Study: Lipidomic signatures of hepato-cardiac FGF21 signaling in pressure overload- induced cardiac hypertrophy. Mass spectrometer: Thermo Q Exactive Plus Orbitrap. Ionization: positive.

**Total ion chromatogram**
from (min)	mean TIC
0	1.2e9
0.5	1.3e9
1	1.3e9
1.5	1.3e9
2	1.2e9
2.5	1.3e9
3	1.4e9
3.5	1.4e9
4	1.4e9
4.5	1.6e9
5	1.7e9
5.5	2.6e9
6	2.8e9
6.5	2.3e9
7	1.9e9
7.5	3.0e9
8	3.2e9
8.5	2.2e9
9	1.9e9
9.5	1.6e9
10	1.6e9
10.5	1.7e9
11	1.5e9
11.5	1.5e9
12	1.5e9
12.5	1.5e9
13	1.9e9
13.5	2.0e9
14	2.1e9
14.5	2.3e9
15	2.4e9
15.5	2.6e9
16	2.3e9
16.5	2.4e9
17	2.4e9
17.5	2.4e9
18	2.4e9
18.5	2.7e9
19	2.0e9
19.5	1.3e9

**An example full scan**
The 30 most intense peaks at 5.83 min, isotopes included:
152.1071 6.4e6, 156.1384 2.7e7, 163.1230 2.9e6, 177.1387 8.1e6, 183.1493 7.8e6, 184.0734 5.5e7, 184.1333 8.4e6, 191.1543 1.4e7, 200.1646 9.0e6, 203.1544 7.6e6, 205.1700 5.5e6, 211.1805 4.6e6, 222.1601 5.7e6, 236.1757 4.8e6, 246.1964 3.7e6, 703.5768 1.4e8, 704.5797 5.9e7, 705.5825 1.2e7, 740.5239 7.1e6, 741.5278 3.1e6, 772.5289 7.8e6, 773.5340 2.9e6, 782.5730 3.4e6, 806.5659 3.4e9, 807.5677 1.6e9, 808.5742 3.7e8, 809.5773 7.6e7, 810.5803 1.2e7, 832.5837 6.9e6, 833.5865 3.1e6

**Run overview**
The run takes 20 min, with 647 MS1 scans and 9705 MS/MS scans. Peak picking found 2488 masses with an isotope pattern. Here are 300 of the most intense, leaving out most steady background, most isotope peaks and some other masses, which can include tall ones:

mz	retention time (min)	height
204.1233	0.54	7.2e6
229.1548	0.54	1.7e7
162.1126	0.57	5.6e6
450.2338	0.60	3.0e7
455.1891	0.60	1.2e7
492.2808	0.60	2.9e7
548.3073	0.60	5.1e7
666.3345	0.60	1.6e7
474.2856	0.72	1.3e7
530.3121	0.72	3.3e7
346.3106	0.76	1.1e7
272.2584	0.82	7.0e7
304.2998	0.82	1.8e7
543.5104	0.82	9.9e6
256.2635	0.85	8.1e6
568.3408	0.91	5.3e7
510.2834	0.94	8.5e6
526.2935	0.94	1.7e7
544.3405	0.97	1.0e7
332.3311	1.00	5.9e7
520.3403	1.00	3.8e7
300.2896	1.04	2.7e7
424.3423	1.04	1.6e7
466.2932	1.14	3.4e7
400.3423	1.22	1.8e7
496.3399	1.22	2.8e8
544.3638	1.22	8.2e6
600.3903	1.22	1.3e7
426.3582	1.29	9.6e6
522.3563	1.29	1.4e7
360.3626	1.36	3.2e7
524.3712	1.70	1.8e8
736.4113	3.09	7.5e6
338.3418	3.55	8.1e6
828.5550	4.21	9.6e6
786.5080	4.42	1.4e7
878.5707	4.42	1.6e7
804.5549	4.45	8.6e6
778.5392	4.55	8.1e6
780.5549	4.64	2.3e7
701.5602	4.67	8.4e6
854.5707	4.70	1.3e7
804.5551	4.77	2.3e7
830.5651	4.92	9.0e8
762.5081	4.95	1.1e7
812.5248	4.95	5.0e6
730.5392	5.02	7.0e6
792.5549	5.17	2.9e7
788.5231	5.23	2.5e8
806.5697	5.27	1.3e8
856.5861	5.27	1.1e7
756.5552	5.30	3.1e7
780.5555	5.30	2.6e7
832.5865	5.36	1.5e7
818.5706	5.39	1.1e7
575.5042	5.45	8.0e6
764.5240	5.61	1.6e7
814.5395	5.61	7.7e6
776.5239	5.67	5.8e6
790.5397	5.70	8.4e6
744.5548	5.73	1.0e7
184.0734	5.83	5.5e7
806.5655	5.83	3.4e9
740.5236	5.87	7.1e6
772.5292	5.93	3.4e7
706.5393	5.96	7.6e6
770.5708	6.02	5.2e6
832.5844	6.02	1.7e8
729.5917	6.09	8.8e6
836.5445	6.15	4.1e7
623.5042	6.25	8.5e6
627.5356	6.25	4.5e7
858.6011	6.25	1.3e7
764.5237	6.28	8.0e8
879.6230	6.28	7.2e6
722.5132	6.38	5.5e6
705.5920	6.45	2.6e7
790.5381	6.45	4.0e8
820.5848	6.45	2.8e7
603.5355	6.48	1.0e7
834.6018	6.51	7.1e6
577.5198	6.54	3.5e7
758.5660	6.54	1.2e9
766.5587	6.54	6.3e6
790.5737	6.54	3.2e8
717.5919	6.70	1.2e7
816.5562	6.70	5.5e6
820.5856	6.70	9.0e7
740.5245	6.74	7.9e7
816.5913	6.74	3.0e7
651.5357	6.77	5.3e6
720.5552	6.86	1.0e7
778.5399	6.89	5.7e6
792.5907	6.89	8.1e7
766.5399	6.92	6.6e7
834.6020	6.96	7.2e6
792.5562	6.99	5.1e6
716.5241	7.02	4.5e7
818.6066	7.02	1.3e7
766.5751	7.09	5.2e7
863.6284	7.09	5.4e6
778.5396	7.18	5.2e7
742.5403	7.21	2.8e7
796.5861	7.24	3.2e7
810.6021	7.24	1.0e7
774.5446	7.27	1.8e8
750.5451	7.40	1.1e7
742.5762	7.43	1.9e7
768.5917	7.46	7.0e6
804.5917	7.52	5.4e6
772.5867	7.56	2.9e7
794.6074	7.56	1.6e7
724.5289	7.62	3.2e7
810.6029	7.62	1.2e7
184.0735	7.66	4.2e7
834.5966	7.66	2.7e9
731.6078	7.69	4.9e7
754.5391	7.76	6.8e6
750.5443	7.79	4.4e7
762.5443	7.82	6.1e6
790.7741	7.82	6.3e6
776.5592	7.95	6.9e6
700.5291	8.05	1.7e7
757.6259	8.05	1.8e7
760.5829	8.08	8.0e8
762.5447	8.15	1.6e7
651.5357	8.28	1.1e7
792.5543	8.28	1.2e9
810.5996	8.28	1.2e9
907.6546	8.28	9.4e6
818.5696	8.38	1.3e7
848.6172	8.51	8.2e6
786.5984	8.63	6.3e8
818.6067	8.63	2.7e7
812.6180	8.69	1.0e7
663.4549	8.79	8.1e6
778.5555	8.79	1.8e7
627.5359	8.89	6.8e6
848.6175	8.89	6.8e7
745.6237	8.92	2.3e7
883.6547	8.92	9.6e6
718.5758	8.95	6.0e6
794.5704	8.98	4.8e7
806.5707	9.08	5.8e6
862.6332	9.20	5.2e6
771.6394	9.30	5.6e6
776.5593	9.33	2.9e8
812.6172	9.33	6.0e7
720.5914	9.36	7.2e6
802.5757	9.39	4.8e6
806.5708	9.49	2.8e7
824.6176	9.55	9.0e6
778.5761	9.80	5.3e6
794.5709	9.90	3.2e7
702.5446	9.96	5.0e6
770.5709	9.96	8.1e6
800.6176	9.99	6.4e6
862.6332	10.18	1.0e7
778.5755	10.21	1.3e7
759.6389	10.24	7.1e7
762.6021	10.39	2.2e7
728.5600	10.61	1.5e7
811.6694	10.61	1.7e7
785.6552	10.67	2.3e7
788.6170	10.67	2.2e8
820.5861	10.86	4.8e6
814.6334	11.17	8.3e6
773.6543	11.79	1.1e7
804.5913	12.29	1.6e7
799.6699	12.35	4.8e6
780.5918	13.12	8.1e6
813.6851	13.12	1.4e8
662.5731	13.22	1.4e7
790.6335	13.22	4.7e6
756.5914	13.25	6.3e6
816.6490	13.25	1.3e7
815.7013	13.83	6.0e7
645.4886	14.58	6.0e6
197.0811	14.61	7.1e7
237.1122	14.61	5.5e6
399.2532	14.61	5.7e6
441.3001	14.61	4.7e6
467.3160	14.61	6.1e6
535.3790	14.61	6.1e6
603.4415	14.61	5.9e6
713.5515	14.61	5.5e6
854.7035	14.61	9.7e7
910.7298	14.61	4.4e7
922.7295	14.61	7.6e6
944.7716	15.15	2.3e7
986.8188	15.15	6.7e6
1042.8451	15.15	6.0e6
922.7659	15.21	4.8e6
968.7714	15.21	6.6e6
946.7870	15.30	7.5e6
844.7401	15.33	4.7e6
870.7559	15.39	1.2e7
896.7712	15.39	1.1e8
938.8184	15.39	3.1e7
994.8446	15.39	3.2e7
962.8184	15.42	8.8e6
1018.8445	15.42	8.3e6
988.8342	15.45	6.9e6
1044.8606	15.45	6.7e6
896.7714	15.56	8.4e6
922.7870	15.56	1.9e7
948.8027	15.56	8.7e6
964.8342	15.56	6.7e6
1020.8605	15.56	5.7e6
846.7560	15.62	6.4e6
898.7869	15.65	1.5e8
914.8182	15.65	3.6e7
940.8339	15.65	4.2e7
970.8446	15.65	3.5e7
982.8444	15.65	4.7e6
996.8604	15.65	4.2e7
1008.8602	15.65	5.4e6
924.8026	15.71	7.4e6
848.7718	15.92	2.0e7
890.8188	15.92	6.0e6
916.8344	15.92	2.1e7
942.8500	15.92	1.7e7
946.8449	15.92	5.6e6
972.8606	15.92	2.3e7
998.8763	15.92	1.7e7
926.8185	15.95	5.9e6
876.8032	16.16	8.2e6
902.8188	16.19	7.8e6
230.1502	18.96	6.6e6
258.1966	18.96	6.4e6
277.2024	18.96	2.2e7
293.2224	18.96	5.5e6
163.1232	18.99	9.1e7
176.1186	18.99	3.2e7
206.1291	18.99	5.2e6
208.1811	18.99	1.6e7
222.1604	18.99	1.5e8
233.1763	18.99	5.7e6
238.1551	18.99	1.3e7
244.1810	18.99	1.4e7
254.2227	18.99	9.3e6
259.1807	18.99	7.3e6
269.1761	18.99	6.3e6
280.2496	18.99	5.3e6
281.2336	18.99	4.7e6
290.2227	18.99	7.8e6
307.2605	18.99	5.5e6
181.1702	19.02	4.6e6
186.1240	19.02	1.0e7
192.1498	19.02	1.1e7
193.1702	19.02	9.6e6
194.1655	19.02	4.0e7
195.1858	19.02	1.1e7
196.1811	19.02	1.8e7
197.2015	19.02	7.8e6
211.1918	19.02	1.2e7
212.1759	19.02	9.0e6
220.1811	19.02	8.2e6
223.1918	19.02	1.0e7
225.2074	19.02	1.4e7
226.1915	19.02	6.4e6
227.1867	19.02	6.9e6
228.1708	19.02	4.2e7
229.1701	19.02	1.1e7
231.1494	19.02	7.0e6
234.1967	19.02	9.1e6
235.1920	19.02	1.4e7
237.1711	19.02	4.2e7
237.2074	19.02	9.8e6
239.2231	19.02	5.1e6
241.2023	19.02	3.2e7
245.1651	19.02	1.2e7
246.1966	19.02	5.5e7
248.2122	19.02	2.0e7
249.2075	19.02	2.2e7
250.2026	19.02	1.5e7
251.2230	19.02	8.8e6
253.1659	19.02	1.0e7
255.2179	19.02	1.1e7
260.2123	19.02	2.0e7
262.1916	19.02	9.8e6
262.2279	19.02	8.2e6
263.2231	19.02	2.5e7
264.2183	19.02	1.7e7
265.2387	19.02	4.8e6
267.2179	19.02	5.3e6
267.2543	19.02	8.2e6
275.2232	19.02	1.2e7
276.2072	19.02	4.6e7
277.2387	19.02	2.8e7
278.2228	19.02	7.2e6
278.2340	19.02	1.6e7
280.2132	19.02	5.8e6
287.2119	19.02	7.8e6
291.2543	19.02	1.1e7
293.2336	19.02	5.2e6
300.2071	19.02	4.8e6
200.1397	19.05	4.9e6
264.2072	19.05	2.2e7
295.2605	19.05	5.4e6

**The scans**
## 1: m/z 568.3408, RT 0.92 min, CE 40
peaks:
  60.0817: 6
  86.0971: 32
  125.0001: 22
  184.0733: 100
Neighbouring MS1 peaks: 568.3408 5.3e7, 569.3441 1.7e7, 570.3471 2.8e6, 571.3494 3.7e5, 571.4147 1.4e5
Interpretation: lysophosphatidylcholine; LPC 22:6; C30H50NO7P; [M+H]+.
Peaks: m/z 60.0817 C3H10N+; m/z 86.0971 C5H12N+; m/z 125.0001 C2H6O4P+; m/z 184.0733 C5H15NO4P+

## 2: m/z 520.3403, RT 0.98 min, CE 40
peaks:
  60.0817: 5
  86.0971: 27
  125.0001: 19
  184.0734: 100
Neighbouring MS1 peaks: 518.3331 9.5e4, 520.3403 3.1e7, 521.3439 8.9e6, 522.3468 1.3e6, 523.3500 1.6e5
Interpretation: Lipid: LPC 18:2 (C26H50NO7P, [M+H]+).
Peaks: m/z 60.0817 C3H10N+; m/z 86.0971 C5H12N+; m/z 125.0001 C2H6O4P+; m/z 184.0734 C5H15NO4P+

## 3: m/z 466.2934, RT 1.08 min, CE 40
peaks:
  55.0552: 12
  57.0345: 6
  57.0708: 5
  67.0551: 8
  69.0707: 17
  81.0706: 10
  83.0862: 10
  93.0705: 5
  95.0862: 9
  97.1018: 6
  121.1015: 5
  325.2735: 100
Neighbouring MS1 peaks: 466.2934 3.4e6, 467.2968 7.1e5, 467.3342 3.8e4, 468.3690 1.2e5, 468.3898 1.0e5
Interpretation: Level 3: LPE 17:1 | C22H44NO7P | [M+H]+.
Peaks: m/z 55.0552 C4H7+; m/z 57.0345 C3H5O+; m/z 57.0708 C4H9+; m/z 67.0551 C5H7+; m/z 69.0707 C5H9+; m/z 81.0706 C6H9+; m/z 83.0862 C6H11+; m/z 93.0705 C7H9+; m/z 95.0862 C7H11+; m/z 97.1018 C7H13+; m/z 121.1015 C9H13+

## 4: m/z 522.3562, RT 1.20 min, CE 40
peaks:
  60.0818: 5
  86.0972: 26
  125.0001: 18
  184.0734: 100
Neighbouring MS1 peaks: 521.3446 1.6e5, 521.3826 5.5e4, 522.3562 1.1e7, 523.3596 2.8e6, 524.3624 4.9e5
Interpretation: Lipid: LPC 18:1 (C26H52NO7P, [M+H]+).
Peaks: m/z 60.0818 C3H10N+; m/z 86.0972 C5H12N+; m/z 125.0001 C2H6O4P+; m/z 184.0734 C5H15NO4P+

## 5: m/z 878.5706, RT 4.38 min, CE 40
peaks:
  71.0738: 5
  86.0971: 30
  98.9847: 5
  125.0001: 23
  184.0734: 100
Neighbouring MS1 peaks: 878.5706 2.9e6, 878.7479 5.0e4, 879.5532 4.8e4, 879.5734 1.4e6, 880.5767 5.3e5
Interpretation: phosphatidylcholine; PC 44:12; C52H80NO8P; [M+H]+.
Peaks: m/z 86.0971 C5H12N+; m/z 98.9847 H4O4P+; m/z 125.0001 C2H6O4P+; m/z 184.0734 C5H15NO4P+

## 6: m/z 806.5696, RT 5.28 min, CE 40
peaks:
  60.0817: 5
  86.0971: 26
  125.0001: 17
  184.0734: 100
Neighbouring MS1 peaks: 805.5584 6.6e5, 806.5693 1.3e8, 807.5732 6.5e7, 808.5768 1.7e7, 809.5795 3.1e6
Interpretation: Fragments are those of a phosphatidylcholine. Mass fits PC 38:6, C46H80NO8P, as [M+H]+.
Peaks: m/z 60.0817 C3H10N+; m/z 86.0971 C5H12N+; m/z 125.0001 C2H6O4P+; m/z 184.0734 C5H15NO4P+

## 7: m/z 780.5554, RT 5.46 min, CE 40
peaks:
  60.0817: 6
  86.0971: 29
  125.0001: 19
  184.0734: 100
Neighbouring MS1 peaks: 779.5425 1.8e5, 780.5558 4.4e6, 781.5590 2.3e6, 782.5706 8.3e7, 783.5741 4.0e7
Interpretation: Lipid: PC 36:5 (C44H78NO8P, [M+H]+).
Peaks: m/z 60.0817 C3H10N+; m/z 86.0971 C5H12N+; m/z 125.0001 C2H6O4P+; m/z 184.0734 C5H15NO4P+

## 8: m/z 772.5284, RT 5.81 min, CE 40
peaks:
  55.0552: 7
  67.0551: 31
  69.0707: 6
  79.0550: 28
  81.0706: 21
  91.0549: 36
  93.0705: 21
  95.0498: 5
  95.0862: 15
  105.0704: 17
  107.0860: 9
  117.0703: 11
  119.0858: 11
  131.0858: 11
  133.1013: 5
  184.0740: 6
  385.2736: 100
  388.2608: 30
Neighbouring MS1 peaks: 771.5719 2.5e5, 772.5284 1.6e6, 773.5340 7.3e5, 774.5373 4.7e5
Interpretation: [M+H]+ of C45H74NO7P. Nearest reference: PE O-40:9; the fit is partial.
Peaks: m/z 79.0550 C6H7+; m/z 81.0706 C6H9+; m/z 91.0549 C7H7+; m/z 93.0705 C7H9+; m/z 95.0862 C7H11+; m/z 105.0704 C8H9+; m/z 107.0860 C8H11+; m/z 117.0703 C9H9+; m/z 119.0858 C9H11+; m/z 131.0858 C10H11+; m/z 133.1013 C10H13+; m/z 184.0740 C5H15NO4P+; m/z 385.2736 C18H42O6P+

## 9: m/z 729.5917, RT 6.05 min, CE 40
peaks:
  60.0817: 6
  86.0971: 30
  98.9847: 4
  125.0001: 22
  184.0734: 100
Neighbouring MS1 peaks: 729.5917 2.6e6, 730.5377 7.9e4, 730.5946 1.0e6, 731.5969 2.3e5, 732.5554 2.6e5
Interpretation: sphingomyelin; SM 36:2;O2; C41H81N2O6P; [M+H]+.
Peaks: m/z 60.0817 C3H10N+; m/z 86.0971 C5H12N+; m/z 98.9847 H4O4P+; m/z 125.0001 C2H6O4P+; m/z 184.0734 C5H15NO4P+

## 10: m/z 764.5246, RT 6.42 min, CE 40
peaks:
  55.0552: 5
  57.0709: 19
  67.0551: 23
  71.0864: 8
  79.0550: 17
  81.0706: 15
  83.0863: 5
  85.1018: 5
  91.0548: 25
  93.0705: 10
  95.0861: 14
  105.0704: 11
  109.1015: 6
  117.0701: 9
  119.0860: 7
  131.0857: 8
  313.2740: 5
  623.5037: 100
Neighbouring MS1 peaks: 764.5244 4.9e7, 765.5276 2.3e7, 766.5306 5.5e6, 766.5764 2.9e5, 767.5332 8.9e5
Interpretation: [M+H]+ of PE 38:6, C43H74NO8P (rule-based lipid annotation).
Peaks: m/z 55.0552 C4H7+; m/z 57.0709 C4H9+; m/z 67.0551 C5H7+; m/z 71.0864 C5H11+; m/z 79.0550 C6H7+; m/z 81.0706 C6H9+; m/z 83.0863 C6H11+; m/z 85.1018 C6H13+; m/z 91.0548 C7H7+; m/z 93.0705 C7H9+; m/z 95.0861 C7H11+; m/z 105.0704 C8H9+; m/z 109.1015 C8H13+; m/z 117.0701 C9H9+; m/z 119.0860 C9H11+; m/z 131.0857 C10H11+

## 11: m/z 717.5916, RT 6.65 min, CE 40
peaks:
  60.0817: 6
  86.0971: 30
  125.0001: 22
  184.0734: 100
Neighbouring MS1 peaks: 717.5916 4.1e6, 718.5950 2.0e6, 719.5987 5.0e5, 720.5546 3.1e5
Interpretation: Fragments are those of a sphingomyelin. Mass fits SM 35:1;O2, C40H81N2O6P, as [M+H]+.
Peaks: m/z 60.0817 C3H10N+; m/z 86.0971 C5H12N+; m/z 125.0001 C2H6O4P+; m/z 184.0734 C5H15NO4P+

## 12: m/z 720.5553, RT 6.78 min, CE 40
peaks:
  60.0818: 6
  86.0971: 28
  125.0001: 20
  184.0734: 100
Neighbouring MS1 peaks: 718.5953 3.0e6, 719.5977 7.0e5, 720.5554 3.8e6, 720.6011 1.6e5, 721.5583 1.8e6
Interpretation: Fragments are those of a phosphatidylcholine. Mass fits PC 31:0, C39H78NO8P, as [M+H]+.
Peaks: m/z 60.0818 C3H10N+; m/z 86.0971 C5H12N+; m/z 125.0001 C2H6O4P+; m/z 184.0734 C5H15NO4P+

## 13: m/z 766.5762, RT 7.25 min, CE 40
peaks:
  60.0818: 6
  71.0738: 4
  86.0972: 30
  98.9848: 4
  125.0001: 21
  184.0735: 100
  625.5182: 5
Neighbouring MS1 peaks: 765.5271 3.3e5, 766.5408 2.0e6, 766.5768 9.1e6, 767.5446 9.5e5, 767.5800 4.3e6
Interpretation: Level 3: PC O-36:5 | C44H80NO7P | [M+H]+.
Peaks: m/z 60.0818 C3H10N+; m/z 86.0972 C5H12N+; m/z 98.9848 H4O4P+; m/z 125.0001 C2H6O4P+; m/z 184.0735 C5H15NO4P+; m/z 625.5182 C34H74O7P+

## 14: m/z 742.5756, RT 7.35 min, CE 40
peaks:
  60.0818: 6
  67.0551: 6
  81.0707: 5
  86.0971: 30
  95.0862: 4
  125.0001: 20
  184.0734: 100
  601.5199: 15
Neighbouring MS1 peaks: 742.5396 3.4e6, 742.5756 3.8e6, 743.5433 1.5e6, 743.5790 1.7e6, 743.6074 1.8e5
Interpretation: ether phosphatidylcholine; PC O-34:3; C42H80NO7P; [M+H]+.
Peaks: m/z 60.0818 C3H10N+; m/z 67.0551 C5H7+; m/z 81.0707 C6H9+; m/z 86.0971 C5H12N+; m/z 95.0862 C7H11+; m/z 125.0001 C2H6O4P+; m/z 184.0734 C5H15NO4P+

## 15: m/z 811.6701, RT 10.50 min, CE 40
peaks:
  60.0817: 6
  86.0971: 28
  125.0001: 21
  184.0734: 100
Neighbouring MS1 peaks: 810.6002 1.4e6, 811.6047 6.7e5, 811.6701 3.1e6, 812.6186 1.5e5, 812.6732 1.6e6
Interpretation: [M+H]+ of SM 42:3;O2, C47H91N2O6P (rule-based lipid annotation).
Peaks: m/z 60.0817 C3H10N+; m/z 86.0971 C5H12N+; m/z 125.0001 C2H6O4P+; m/z 184.0734 C5H15NO4P+

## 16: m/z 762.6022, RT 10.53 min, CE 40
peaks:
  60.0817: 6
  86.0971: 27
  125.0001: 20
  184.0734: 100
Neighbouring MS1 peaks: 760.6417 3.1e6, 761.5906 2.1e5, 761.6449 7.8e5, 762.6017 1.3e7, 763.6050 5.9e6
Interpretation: phosphatidylcholine; PC 34:0; C42H84NO8P; [M+H]+.
Peaks: m/z 60.0817 C3H10N+; m/z 86.0971 C5H12N+; m/z 125.0001 C2H6O4P+; m/z 184.0734 C5H15NO4P+

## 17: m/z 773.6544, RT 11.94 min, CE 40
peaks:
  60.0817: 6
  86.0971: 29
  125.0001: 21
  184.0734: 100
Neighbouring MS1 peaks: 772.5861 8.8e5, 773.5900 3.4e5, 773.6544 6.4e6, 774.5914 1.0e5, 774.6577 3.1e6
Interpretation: sphingomyelin; SM 39:1;O2; C44H89N2O6P; [M+H]+.
Peaks: m/z 60.0817 C3H10N+; m/z 86.0971 C5H12N+; m/z 125.0001 C2H6O4P+; m/z 184.0734 C5H15NO4P+

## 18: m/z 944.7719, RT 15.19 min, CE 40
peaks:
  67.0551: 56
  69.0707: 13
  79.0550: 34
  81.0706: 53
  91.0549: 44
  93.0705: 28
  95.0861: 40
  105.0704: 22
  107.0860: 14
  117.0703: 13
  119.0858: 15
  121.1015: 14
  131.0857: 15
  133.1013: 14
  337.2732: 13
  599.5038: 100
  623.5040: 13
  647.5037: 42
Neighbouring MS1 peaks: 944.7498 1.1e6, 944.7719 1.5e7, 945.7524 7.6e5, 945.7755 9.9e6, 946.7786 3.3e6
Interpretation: Level 3: TG 58:10 | C61H98O6 | [M+NH4]+. Sum composition; the individual chains are not resolved.
Peaks: m/z 67.0551 C5H7+; m/z 69.0707 C5H9+; m/z 79.0550 C6H7+; m/z 81.0706 C6H9+; m/z 91.0549 C7H7+; m/z 93.0705 C7H9+; m/z 95.0861 C7H11+; m/z 105.0704 C8H9+; m/z 107.0860 C8H11+; m/z 117.0703 C9H9+; m/z 119.0858 C9H11+; m/z 121.1015 C9H13+; m/z 131.0857 C10H11+; m/z 133.1013 C10H13+

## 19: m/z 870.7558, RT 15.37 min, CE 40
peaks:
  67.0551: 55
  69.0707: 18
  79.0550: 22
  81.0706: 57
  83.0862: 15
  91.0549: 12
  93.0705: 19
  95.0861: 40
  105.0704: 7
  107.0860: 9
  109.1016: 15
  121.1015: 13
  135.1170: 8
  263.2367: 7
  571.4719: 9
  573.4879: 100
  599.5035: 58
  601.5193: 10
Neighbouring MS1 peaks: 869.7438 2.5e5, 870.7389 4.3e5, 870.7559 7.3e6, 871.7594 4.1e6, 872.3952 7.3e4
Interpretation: Level 3: TG 52:5 | C55H96O6 | [M+NH4]+.
Peaks: m/z 67.0551 C5H7+; m/z 69.0707 C5H9+; m/z 79.0550 C6H7+; m/z 81.0706 C6H9+; m/z 83.0862 C6H11+; m/z 91.0549 C7H7+; m/z 93.0705 C7H9+; m/z 95.0861 C7H11+; m/z 105.0704 C8H9+; m/z 107.0860 C8H11+; m/z 109.1016 C8H13+; m/z 121.1015 C9H13+; m/z 135.1170 C10H15+

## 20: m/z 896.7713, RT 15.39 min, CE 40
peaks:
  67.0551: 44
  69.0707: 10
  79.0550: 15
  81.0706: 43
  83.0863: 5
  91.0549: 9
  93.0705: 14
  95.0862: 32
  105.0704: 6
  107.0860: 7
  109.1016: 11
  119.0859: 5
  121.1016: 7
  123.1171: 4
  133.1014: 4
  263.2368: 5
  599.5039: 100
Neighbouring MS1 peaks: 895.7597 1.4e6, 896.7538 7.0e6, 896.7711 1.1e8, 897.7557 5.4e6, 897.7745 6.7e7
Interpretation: Level 3: TG 54:6 | C57H98O6 | [M+NH4]+.
Peaks: m/z 67.0551 C5H7+; m/z 69.0707 C5H9+; m/z 79.0550 C6H7+; m/z 81.0706 C6H9+; m/z 83.0863 C6H11+; m/z 91.0549 C7H7+; m/z 93.0705 C7H9+; m/z 95.0862 C7H11+; m/z 105.0704 C8H9+; m/z 107.0860 C8H11+; m/z 109.1016 C8H13+; m/z 119.0859 C9H11+; m/z 121.1016 C9H13+; m/z 123.1171 C9H15+; m/z 133.1014 C10H13+

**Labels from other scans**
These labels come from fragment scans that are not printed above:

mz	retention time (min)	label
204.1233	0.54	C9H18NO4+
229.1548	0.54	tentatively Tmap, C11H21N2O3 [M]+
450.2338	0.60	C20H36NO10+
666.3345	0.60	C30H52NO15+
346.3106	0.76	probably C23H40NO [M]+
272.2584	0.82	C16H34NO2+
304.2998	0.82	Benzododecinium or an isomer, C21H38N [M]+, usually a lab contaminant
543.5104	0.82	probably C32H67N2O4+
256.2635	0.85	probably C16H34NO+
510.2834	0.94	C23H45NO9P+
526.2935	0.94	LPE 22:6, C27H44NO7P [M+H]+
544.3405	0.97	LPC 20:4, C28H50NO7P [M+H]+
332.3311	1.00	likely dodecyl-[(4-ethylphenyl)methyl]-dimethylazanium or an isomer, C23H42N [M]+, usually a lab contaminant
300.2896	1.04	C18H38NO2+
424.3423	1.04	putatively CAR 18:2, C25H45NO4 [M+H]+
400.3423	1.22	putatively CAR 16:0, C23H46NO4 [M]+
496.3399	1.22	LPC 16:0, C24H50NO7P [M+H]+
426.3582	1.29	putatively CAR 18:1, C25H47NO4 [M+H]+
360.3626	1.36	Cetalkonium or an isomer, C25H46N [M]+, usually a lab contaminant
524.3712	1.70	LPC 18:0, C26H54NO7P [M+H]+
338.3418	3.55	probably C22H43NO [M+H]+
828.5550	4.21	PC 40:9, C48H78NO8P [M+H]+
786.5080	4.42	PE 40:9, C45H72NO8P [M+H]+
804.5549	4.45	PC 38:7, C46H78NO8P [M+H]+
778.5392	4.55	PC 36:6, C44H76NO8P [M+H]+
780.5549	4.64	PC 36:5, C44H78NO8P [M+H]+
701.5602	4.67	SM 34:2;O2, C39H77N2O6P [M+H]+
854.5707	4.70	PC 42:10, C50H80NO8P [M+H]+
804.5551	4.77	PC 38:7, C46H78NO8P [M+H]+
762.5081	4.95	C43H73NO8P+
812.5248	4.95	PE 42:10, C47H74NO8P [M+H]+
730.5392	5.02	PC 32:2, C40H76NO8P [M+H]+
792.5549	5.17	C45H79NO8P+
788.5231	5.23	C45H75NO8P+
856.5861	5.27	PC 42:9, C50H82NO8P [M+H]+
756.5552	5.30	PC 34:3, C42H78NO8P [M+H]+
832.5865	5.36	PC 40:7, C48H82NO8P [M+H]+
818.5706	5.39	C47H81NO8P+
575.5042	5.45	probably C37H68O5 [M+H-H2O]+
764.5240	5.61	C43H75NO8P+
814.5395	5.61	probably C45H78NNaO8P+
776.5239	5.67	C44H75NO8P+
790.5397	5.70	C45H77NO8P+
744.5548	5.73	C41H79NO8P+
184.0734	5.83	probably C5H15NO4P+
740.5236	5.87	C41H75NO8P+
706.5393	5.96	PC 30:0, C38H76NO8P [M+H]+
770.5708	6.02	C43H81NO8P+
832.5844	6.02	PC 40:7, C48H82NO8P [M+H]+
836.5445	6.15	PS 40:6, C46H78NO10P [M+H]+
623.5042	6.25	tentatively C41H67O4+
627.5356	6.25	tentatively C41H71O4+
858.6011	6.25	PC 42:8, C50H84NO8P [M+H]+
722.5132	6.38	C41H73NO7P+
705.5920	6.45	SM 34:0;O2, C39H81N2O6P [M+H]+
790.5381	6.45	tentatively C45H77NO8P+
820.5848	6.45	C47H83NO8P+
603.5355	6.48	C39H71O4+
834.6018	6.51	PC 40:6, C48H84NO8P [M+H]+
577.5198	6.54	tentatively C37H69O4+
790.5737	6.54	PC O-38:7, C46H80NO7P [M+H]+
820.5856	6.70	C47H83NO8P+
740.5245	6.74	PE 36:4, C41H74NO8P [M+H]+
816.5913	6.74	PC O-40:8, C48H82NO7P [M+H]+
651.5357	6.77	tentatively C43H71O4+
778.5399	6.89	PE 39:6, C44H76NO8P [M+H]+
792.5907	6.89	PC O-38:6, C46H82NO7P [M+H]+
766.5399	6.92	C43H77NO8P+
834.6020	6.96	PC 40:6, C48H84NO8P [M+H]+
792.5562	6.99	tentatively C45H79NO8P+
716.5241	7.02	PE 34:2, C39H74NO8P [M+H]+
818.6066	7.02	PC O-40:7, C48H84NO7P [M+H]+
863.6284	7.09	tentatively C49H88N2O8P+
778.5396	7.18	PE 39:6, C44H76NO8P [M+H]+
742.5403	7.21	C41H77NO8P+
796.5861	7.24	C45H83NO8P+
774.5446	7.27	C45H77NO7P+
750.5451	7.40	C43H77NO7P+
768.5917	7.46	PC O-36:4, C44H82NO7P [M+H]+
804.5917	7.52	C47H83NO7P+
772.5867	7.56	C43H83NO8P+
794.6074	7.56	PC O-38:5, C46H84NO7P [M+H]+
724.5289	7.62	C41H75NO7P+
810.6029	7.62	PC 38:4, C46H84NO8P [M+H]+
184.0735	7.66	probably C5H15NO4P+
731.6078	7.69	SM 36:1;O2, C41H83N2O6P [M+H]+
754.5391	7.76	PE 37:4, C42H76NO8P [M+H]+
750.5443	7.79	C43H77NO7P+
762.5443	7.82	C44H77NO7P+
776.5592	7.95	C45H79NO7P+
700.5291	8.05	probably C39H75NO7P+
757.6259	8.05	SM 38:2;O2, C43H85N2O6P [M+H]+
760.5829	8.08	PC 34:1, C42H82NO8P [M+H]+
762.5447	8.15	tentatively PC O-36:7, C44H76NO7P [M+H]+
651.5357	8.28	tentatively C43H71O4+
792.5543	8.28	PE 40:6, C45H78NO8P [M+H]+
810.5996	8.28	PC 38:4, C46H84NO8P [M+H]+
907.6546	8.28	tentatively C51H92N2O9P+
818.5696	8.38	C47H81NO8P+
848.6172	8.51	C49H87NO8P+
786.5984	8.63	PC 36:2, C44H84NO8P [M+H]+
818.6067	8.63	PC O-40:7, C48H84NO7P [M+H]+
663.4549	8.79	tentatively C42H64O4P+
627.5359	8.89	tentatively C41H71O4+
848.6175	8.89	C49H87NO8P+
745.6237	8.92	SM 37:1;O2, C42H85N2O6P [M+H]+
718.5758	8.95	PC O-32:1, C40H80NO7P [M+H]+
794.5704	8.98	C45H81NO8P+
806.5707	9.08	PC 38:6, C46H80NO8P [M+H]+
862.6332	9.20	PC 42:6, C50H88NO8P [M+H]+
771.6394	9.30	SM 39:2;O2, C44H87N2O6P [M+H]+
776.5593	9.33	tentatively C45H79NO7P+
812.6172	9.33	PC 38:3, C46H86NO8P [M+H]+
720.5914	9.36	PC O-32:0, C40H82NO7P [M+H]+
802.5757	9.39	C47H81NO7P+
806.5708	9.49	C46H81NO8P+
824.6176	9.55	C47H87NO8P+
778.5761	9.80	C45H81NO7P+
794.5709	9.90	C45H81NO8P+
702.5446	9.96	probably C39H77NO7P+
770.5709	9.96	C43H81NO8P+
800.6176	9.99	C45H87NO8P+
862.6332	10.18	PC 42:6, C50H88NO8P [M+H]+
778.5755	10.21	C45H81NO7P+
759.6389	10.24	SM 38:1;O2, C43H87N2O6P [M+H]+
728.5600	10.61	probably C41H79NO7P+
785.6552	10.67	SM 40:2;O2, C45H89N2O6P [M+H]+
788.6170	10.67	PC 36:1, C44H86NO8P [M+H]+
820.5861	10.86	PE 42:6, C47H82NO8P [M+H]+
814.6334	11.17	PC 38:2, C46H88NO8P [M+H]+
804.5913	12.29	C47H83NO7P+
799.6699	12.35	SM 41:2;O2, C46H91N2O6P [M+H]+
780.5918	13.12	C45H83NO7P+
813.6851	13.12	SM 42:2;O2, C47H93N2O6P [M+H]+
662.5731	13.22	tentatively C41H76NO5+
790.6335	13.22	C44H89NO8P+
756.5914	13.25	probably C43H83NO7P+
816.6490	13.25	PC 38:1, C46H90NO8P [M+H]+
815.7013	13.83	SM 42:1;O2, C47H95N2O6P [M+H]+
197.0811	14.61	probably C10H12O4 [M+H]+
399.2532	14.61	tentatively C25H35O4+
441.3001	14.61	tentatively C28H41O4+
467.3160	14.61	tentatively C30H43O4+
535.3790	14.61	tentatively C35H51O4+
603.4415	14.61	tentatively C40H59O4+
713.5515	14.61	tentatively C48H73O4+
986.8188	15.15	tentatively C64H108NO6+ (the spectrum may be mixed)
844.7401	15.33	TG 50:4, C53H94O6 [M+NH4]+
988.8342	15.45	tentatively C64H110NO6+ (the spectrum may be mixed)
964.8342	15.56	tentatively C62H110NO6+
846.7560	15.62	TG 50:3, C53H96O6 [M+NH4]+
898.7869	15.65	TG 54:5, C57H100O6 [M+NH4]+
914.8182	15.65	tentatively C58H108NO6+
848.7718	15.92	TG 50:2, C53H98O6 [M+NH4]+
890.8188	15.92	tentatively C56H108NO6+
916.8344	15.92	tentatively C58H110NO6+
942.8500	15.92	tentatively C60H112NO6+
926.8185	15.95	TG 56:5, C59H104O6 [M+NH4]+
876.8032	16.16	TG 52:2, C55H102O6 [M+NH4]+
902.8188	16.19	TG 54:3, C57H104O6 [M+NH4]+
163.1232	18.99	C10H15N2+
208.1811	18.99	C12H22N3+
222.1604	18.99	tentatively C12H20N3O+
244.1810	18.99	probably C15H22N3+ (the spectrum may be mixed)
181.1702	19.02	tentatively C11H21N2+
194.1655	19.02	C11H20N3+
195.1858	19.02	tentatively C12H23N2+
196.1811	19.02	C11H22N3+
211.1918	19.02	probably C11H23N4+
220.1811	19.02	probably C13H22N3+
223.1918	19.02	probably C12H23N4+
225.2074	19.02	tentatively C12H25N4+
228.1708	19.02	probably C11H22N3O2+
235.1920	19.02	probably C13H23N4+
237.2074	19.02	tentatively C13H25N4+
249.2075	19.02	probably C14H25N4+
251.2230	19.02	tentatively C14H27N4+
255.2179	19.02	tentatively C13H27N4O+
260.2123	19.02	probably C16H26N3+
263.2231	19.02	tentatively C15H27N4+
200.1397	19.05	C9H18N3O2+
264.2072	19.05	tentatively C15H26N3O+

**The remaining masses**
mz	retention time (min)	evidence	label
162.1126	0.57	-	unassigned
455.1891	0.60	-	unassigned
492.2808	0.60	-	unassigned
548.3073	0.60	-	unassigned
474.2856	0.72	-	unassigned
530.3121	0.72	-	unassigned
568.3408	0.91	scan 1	LPC 22:6, C30H50NO7P [M+H]+
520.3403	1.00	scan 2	LPC 18:2, C26H50NO7P [M+H]+
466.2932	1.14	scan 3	LPE 17:1, C22H44NO7P [M+H]+
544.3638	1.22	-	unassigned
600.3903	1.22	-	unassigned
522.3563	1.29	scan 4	LPC 18:1, C26H52NO7P [M+H]+
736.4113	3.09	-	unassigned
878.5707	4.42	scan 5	PC 44:12, C52H80NO8P [M+H]+
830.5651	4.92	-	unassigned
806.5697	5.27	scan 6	PC 38:6, C46H80NO8P [M+H]+
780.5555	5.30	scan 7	PC 36:5, C44H78NO8P [M+H]+
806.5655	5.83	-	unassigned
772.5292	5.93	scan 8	tentatively PE O-40:9 or an isomer, C45H74NO7P [M+H]+
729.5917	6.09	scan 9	SM 36:2;O2, C41H81N2O6P [M+H]+
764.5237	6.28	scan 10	PE 38:6, C43H74NO8P [M+H]+
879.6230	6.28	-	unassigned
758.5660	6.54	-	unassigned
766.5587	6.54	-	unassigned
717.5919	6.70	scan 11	SM 35:1;O2, C40H81N2O6P [M+H]+
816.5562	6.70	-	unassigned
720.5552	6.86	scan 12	PC 31:0, C39H78NO8P [M+H]+
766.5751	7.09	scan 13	PC O-36:5, C44H80NO7P [M+H]+
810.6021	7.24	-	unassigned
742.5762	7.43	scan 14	PC O-34:3, C42H80NO7P [M+H]+
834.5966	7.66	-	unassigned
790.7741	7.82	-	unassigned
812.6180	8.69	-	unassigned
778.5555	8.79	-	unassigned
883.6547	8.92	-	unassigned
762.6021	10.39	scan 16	PC 34:0, C42H84NO8P [M+H]+
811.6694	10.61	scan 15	SM 42:3;O2, C47H91N2O6P [M+H]+
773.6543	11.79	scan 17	SM 39:1;O2, C44H89N2O6P [M+H]+
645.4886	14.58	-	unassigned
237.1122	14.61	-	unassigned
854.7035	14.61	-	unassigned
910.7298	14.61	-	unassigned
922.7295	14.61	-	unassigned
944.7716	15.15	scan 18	TG 58:10, C61H98O6 [M+NH4]+
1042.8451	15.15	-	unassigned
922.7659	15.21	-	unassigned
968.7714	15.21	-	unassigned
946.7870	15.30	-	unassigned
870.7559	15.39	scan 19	TG 52:5, C55H96O6 [M+NH4]+
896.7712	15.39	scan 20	TG 54:6, C57H98O6 [M+NH4]+
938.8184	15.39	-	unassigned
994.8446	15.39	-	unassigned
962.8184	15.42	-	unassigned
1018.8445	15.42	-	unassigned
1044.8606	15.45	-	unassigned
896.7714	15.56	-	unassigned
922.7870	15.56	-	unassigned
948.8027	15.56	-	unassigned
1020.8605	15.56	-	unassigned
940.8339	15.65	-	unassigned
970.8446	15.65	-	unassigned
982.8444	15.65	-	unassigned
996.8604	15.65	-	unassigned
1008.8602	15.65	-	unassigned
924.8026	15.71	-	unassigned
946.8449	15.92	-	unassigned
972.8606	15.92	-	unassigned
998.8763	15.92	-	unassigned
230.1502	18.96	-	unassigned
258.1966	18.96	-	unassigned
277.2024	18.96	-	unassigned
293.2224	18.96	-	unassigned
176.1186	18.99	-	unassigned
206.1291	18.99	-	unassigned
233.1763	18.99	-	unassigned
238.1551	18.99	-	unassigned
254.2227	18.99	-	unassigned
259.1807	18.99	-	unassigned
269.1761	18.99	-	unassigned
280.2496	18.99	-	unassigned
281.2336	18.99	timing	probably [M+NH4]+ of the molecule that gives 264.2072 (tentatively C15H25N3O)
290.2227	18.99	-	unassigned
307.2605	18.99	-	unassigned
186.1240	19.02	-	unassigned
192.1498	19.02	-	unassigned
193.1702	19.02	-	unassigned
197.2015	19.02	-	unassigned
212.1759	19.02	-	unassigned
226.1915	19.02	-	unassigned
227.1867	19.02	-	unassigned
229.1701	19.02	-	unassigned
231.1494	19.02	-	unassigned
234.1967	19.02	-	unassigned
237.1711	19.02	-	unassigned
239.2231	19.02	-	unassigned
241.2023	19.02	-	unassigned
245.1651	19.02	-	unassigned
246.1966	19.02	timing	probably [M+H-H2O]+ of the molecule that gives 264.2072 (tentatively C15H25N3O)
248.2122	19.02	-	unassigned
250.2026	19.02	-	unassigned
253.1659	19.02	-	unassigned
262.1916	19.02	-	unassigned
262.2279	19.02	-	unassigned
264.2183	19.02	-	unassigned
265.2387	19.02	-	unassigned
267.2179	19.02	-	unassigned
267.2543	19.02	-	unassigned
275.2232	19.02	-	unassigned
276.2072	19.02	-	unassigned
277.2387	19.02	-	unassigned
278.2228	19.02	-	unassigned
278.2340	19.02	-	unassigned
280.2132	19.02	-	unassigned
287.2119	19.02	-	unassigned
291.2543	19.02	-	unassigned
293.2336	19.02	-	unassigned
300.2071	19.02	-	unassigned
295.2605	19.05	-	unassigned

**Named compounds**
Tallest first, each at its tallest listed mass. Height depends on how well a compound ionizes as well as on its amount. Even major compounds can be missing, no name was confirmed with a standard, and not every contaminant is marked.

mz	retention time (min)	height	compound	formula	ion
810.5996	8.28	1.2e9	PC 38:4	C46H84NO8P	[M+H]+
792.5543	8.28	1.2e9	PE 40:6	C45H78NO8P	[M+H]+
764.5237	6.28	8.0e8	PE 38:6	C43H74NO8P	[M+H]+
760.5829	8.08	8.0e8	PC 34:1	C42H82NO8P	[M+H]+
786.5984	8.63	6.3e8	PC 36:2	C44H84NO8P	[M+H]+
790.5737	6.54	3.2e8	PC O-38:7	C46H80NO7P	[M+H]+
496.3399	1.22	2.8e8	LPC 16:0	C24H50NO7P	[M+H]+
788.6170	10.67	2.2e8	PC 36:1	C44H86NO8P	[M+H]+
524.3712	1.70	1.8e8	LPC 18:0	C26H54NO7P	[M+H]+
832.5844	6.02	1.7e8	PC 40:7	C48H82NO8P	[M+H]+
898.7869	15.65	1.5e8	TG 54:5	C57H100O6	[M+NH4]+
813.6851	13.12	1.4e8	SM 42:2;O2	C47H93N2O6P	[M+H]+
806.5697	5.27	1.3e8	PC 38:6	C46H80NO8P	[M+H]+
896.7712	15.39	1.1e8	TG 54:6	C57H98O6	[M+NH4]+
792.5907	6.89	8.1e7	PC O-38:6	C46H82NO7P	[M+H]+
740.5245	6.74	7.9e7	PE 36:4	C41H74NO8P	[M+H]+
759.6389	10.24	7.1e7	SM 38:1;O2	C43H87N2O6P	[M+H]+
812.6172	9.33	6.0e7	PC 38:3	C46H86NO8P	[M+H]+
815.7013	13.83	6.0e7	SM 42:1;O2	C47H95N2O6P	[M+H]+
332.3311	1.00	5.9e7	likely dodecyl-[(4-ethylphenyl)methyl]-dimethylazanium or an isomer, usually a lab contaminant	C23H42N	[M]+
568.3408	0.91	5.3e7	LPC 22:6	C30H50NO7P	[M+H]+
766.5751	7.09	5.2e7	PC O-36:5	C44H80NO7P	[M+H]+
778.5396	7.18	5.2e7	PE 39:6	C44H76NO8P	[M+H]+
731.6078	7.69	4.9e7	SM 36:1;O2	C41H83N2O6P	[M+H]+
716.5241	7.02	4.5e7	PE 34:2	C39H74NO8P	[M+H]+
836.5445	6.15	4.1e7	PS 40:6	C46H78NO10P	[M+H]+
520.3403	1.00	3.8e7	LPC 18:2	C26H50NO7P	[M+H]+
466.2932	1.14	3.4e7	LPE 17:1	C22H44NO7P	[M+H]+
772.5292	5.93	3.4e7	tentatively PE O-40:9 or an isomer	C45H74NO7P	[M+H]+
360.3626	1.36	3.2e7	Cetalkonium or an isomer, usually a lab contaminant	C25H46N	[M]+
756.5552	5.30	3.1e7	PC 34:3	C42H78NO8P	[M+H]+
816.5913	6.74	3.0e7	PC O-40:8	C48H82NO7P	[M+H]+
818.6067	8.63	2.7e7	PC O-40:7	C48H84NO7P	[M+H]+
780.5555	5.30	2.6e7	PC 36:5	C44H78NO8P	[M+H]+
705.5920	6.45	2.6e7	SM 34:0;O2	C39H81N2O6P	[M+H]+
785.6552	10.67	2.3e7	SM 40:2;O2	C45H89N2O6P	[M+H]+
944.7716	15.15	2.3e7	TG 58:10	C61H98O6	[M+NH4]+
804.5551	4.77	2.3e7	PC 38:7	C46H78NO8P	[M+H]+
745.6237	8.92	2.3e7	SM 37:1;O2	C42H85N2O6P	[M+H]+
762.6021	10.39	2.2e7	PC 34:0	C42H84NO8P	[M+H]+
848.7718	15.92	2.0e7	TG 50:2	C53H98O6	[M+NH4]+
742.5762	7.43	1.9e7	PC O-34:3	C42H80NO7P	[M+H]+
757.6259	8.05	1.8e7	SM 38:2;O2	C43H85N2O6P	[M+H]+
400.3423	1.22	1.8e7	putatively CAR 16:0	C23H46NO4	[M]+
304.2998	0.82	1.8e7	Benzododecinium or an isomer, usually a lab contaminant	C21H38N	[M]+
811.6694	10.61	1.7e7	SM 42:3;O2	C47H91N2O6P	[M+H]+
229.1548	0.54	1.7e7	tentatively Tmap	C11H21N2O3	[M]+
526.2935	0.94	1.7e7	LPE 22:6	C27H44NO7P	[M+H]+
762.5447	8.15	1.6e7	tentatively PC O-36:7	C44H76NO7P	[M+H]+
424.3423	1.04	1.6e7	putatively CAR 18:2	C25H45NO4	[M+H]+
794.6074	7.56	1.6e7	PC O-38:5	C46H84NO7P	[M+H]+
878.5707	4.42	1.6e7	PC 44:12	C52H80NO8P	[M+H]+
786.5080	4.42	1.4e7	PE 40:9	C45H72NO8P	[M+H]+
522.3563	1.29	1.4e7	LPC 18:1	C26H52NO7P	[M+H]+
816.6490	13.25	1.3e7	PC 38:1	C46H90NO8P	[M+H]+
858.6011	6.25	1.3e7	PC 42:8	C50H84NO8P	[M+H]+
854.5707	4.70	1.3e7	PC 42:10	C50H80NO8P	[M+H]+
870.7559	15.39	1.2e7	TG 52:5	C55H96O6	[M+NH4]+
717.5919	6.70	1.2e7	SM 35:1;O2	C40H81N2O6P	[M+H]+
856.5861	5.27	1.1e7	PC 42:9	C50H82NO8P	[M+H]+
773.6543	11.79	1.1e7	SM 39:1;O2	C44H89N2O6P	[M+H]+
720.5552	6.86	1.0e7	PC 31:0	C39H78NO8P	[M+H]+
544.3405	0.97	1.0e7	LPC 20:4	C28H50NO7P	[M+H]+
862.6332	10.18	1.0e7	PC 42:6	C50H88NO8P	[M+H]+
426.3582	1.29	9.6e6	putatively CAR 18:1	C25H47NO4	[M+H]+
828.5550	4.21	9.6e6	PC 40:9	C48H78NO8P	[M+H]+
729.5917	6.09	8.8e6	SM 36:2;O2	C41H81N2O6P	[M+H]+
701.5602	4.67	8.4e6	SM 34:2;O2	C39H77N2O6P	[M+H]+
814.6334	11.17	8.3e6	PC 38:2	C46H88NO8P	[M+H]+
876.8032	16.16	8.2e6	TG 52:2	C55H102O6	[M+NH4]+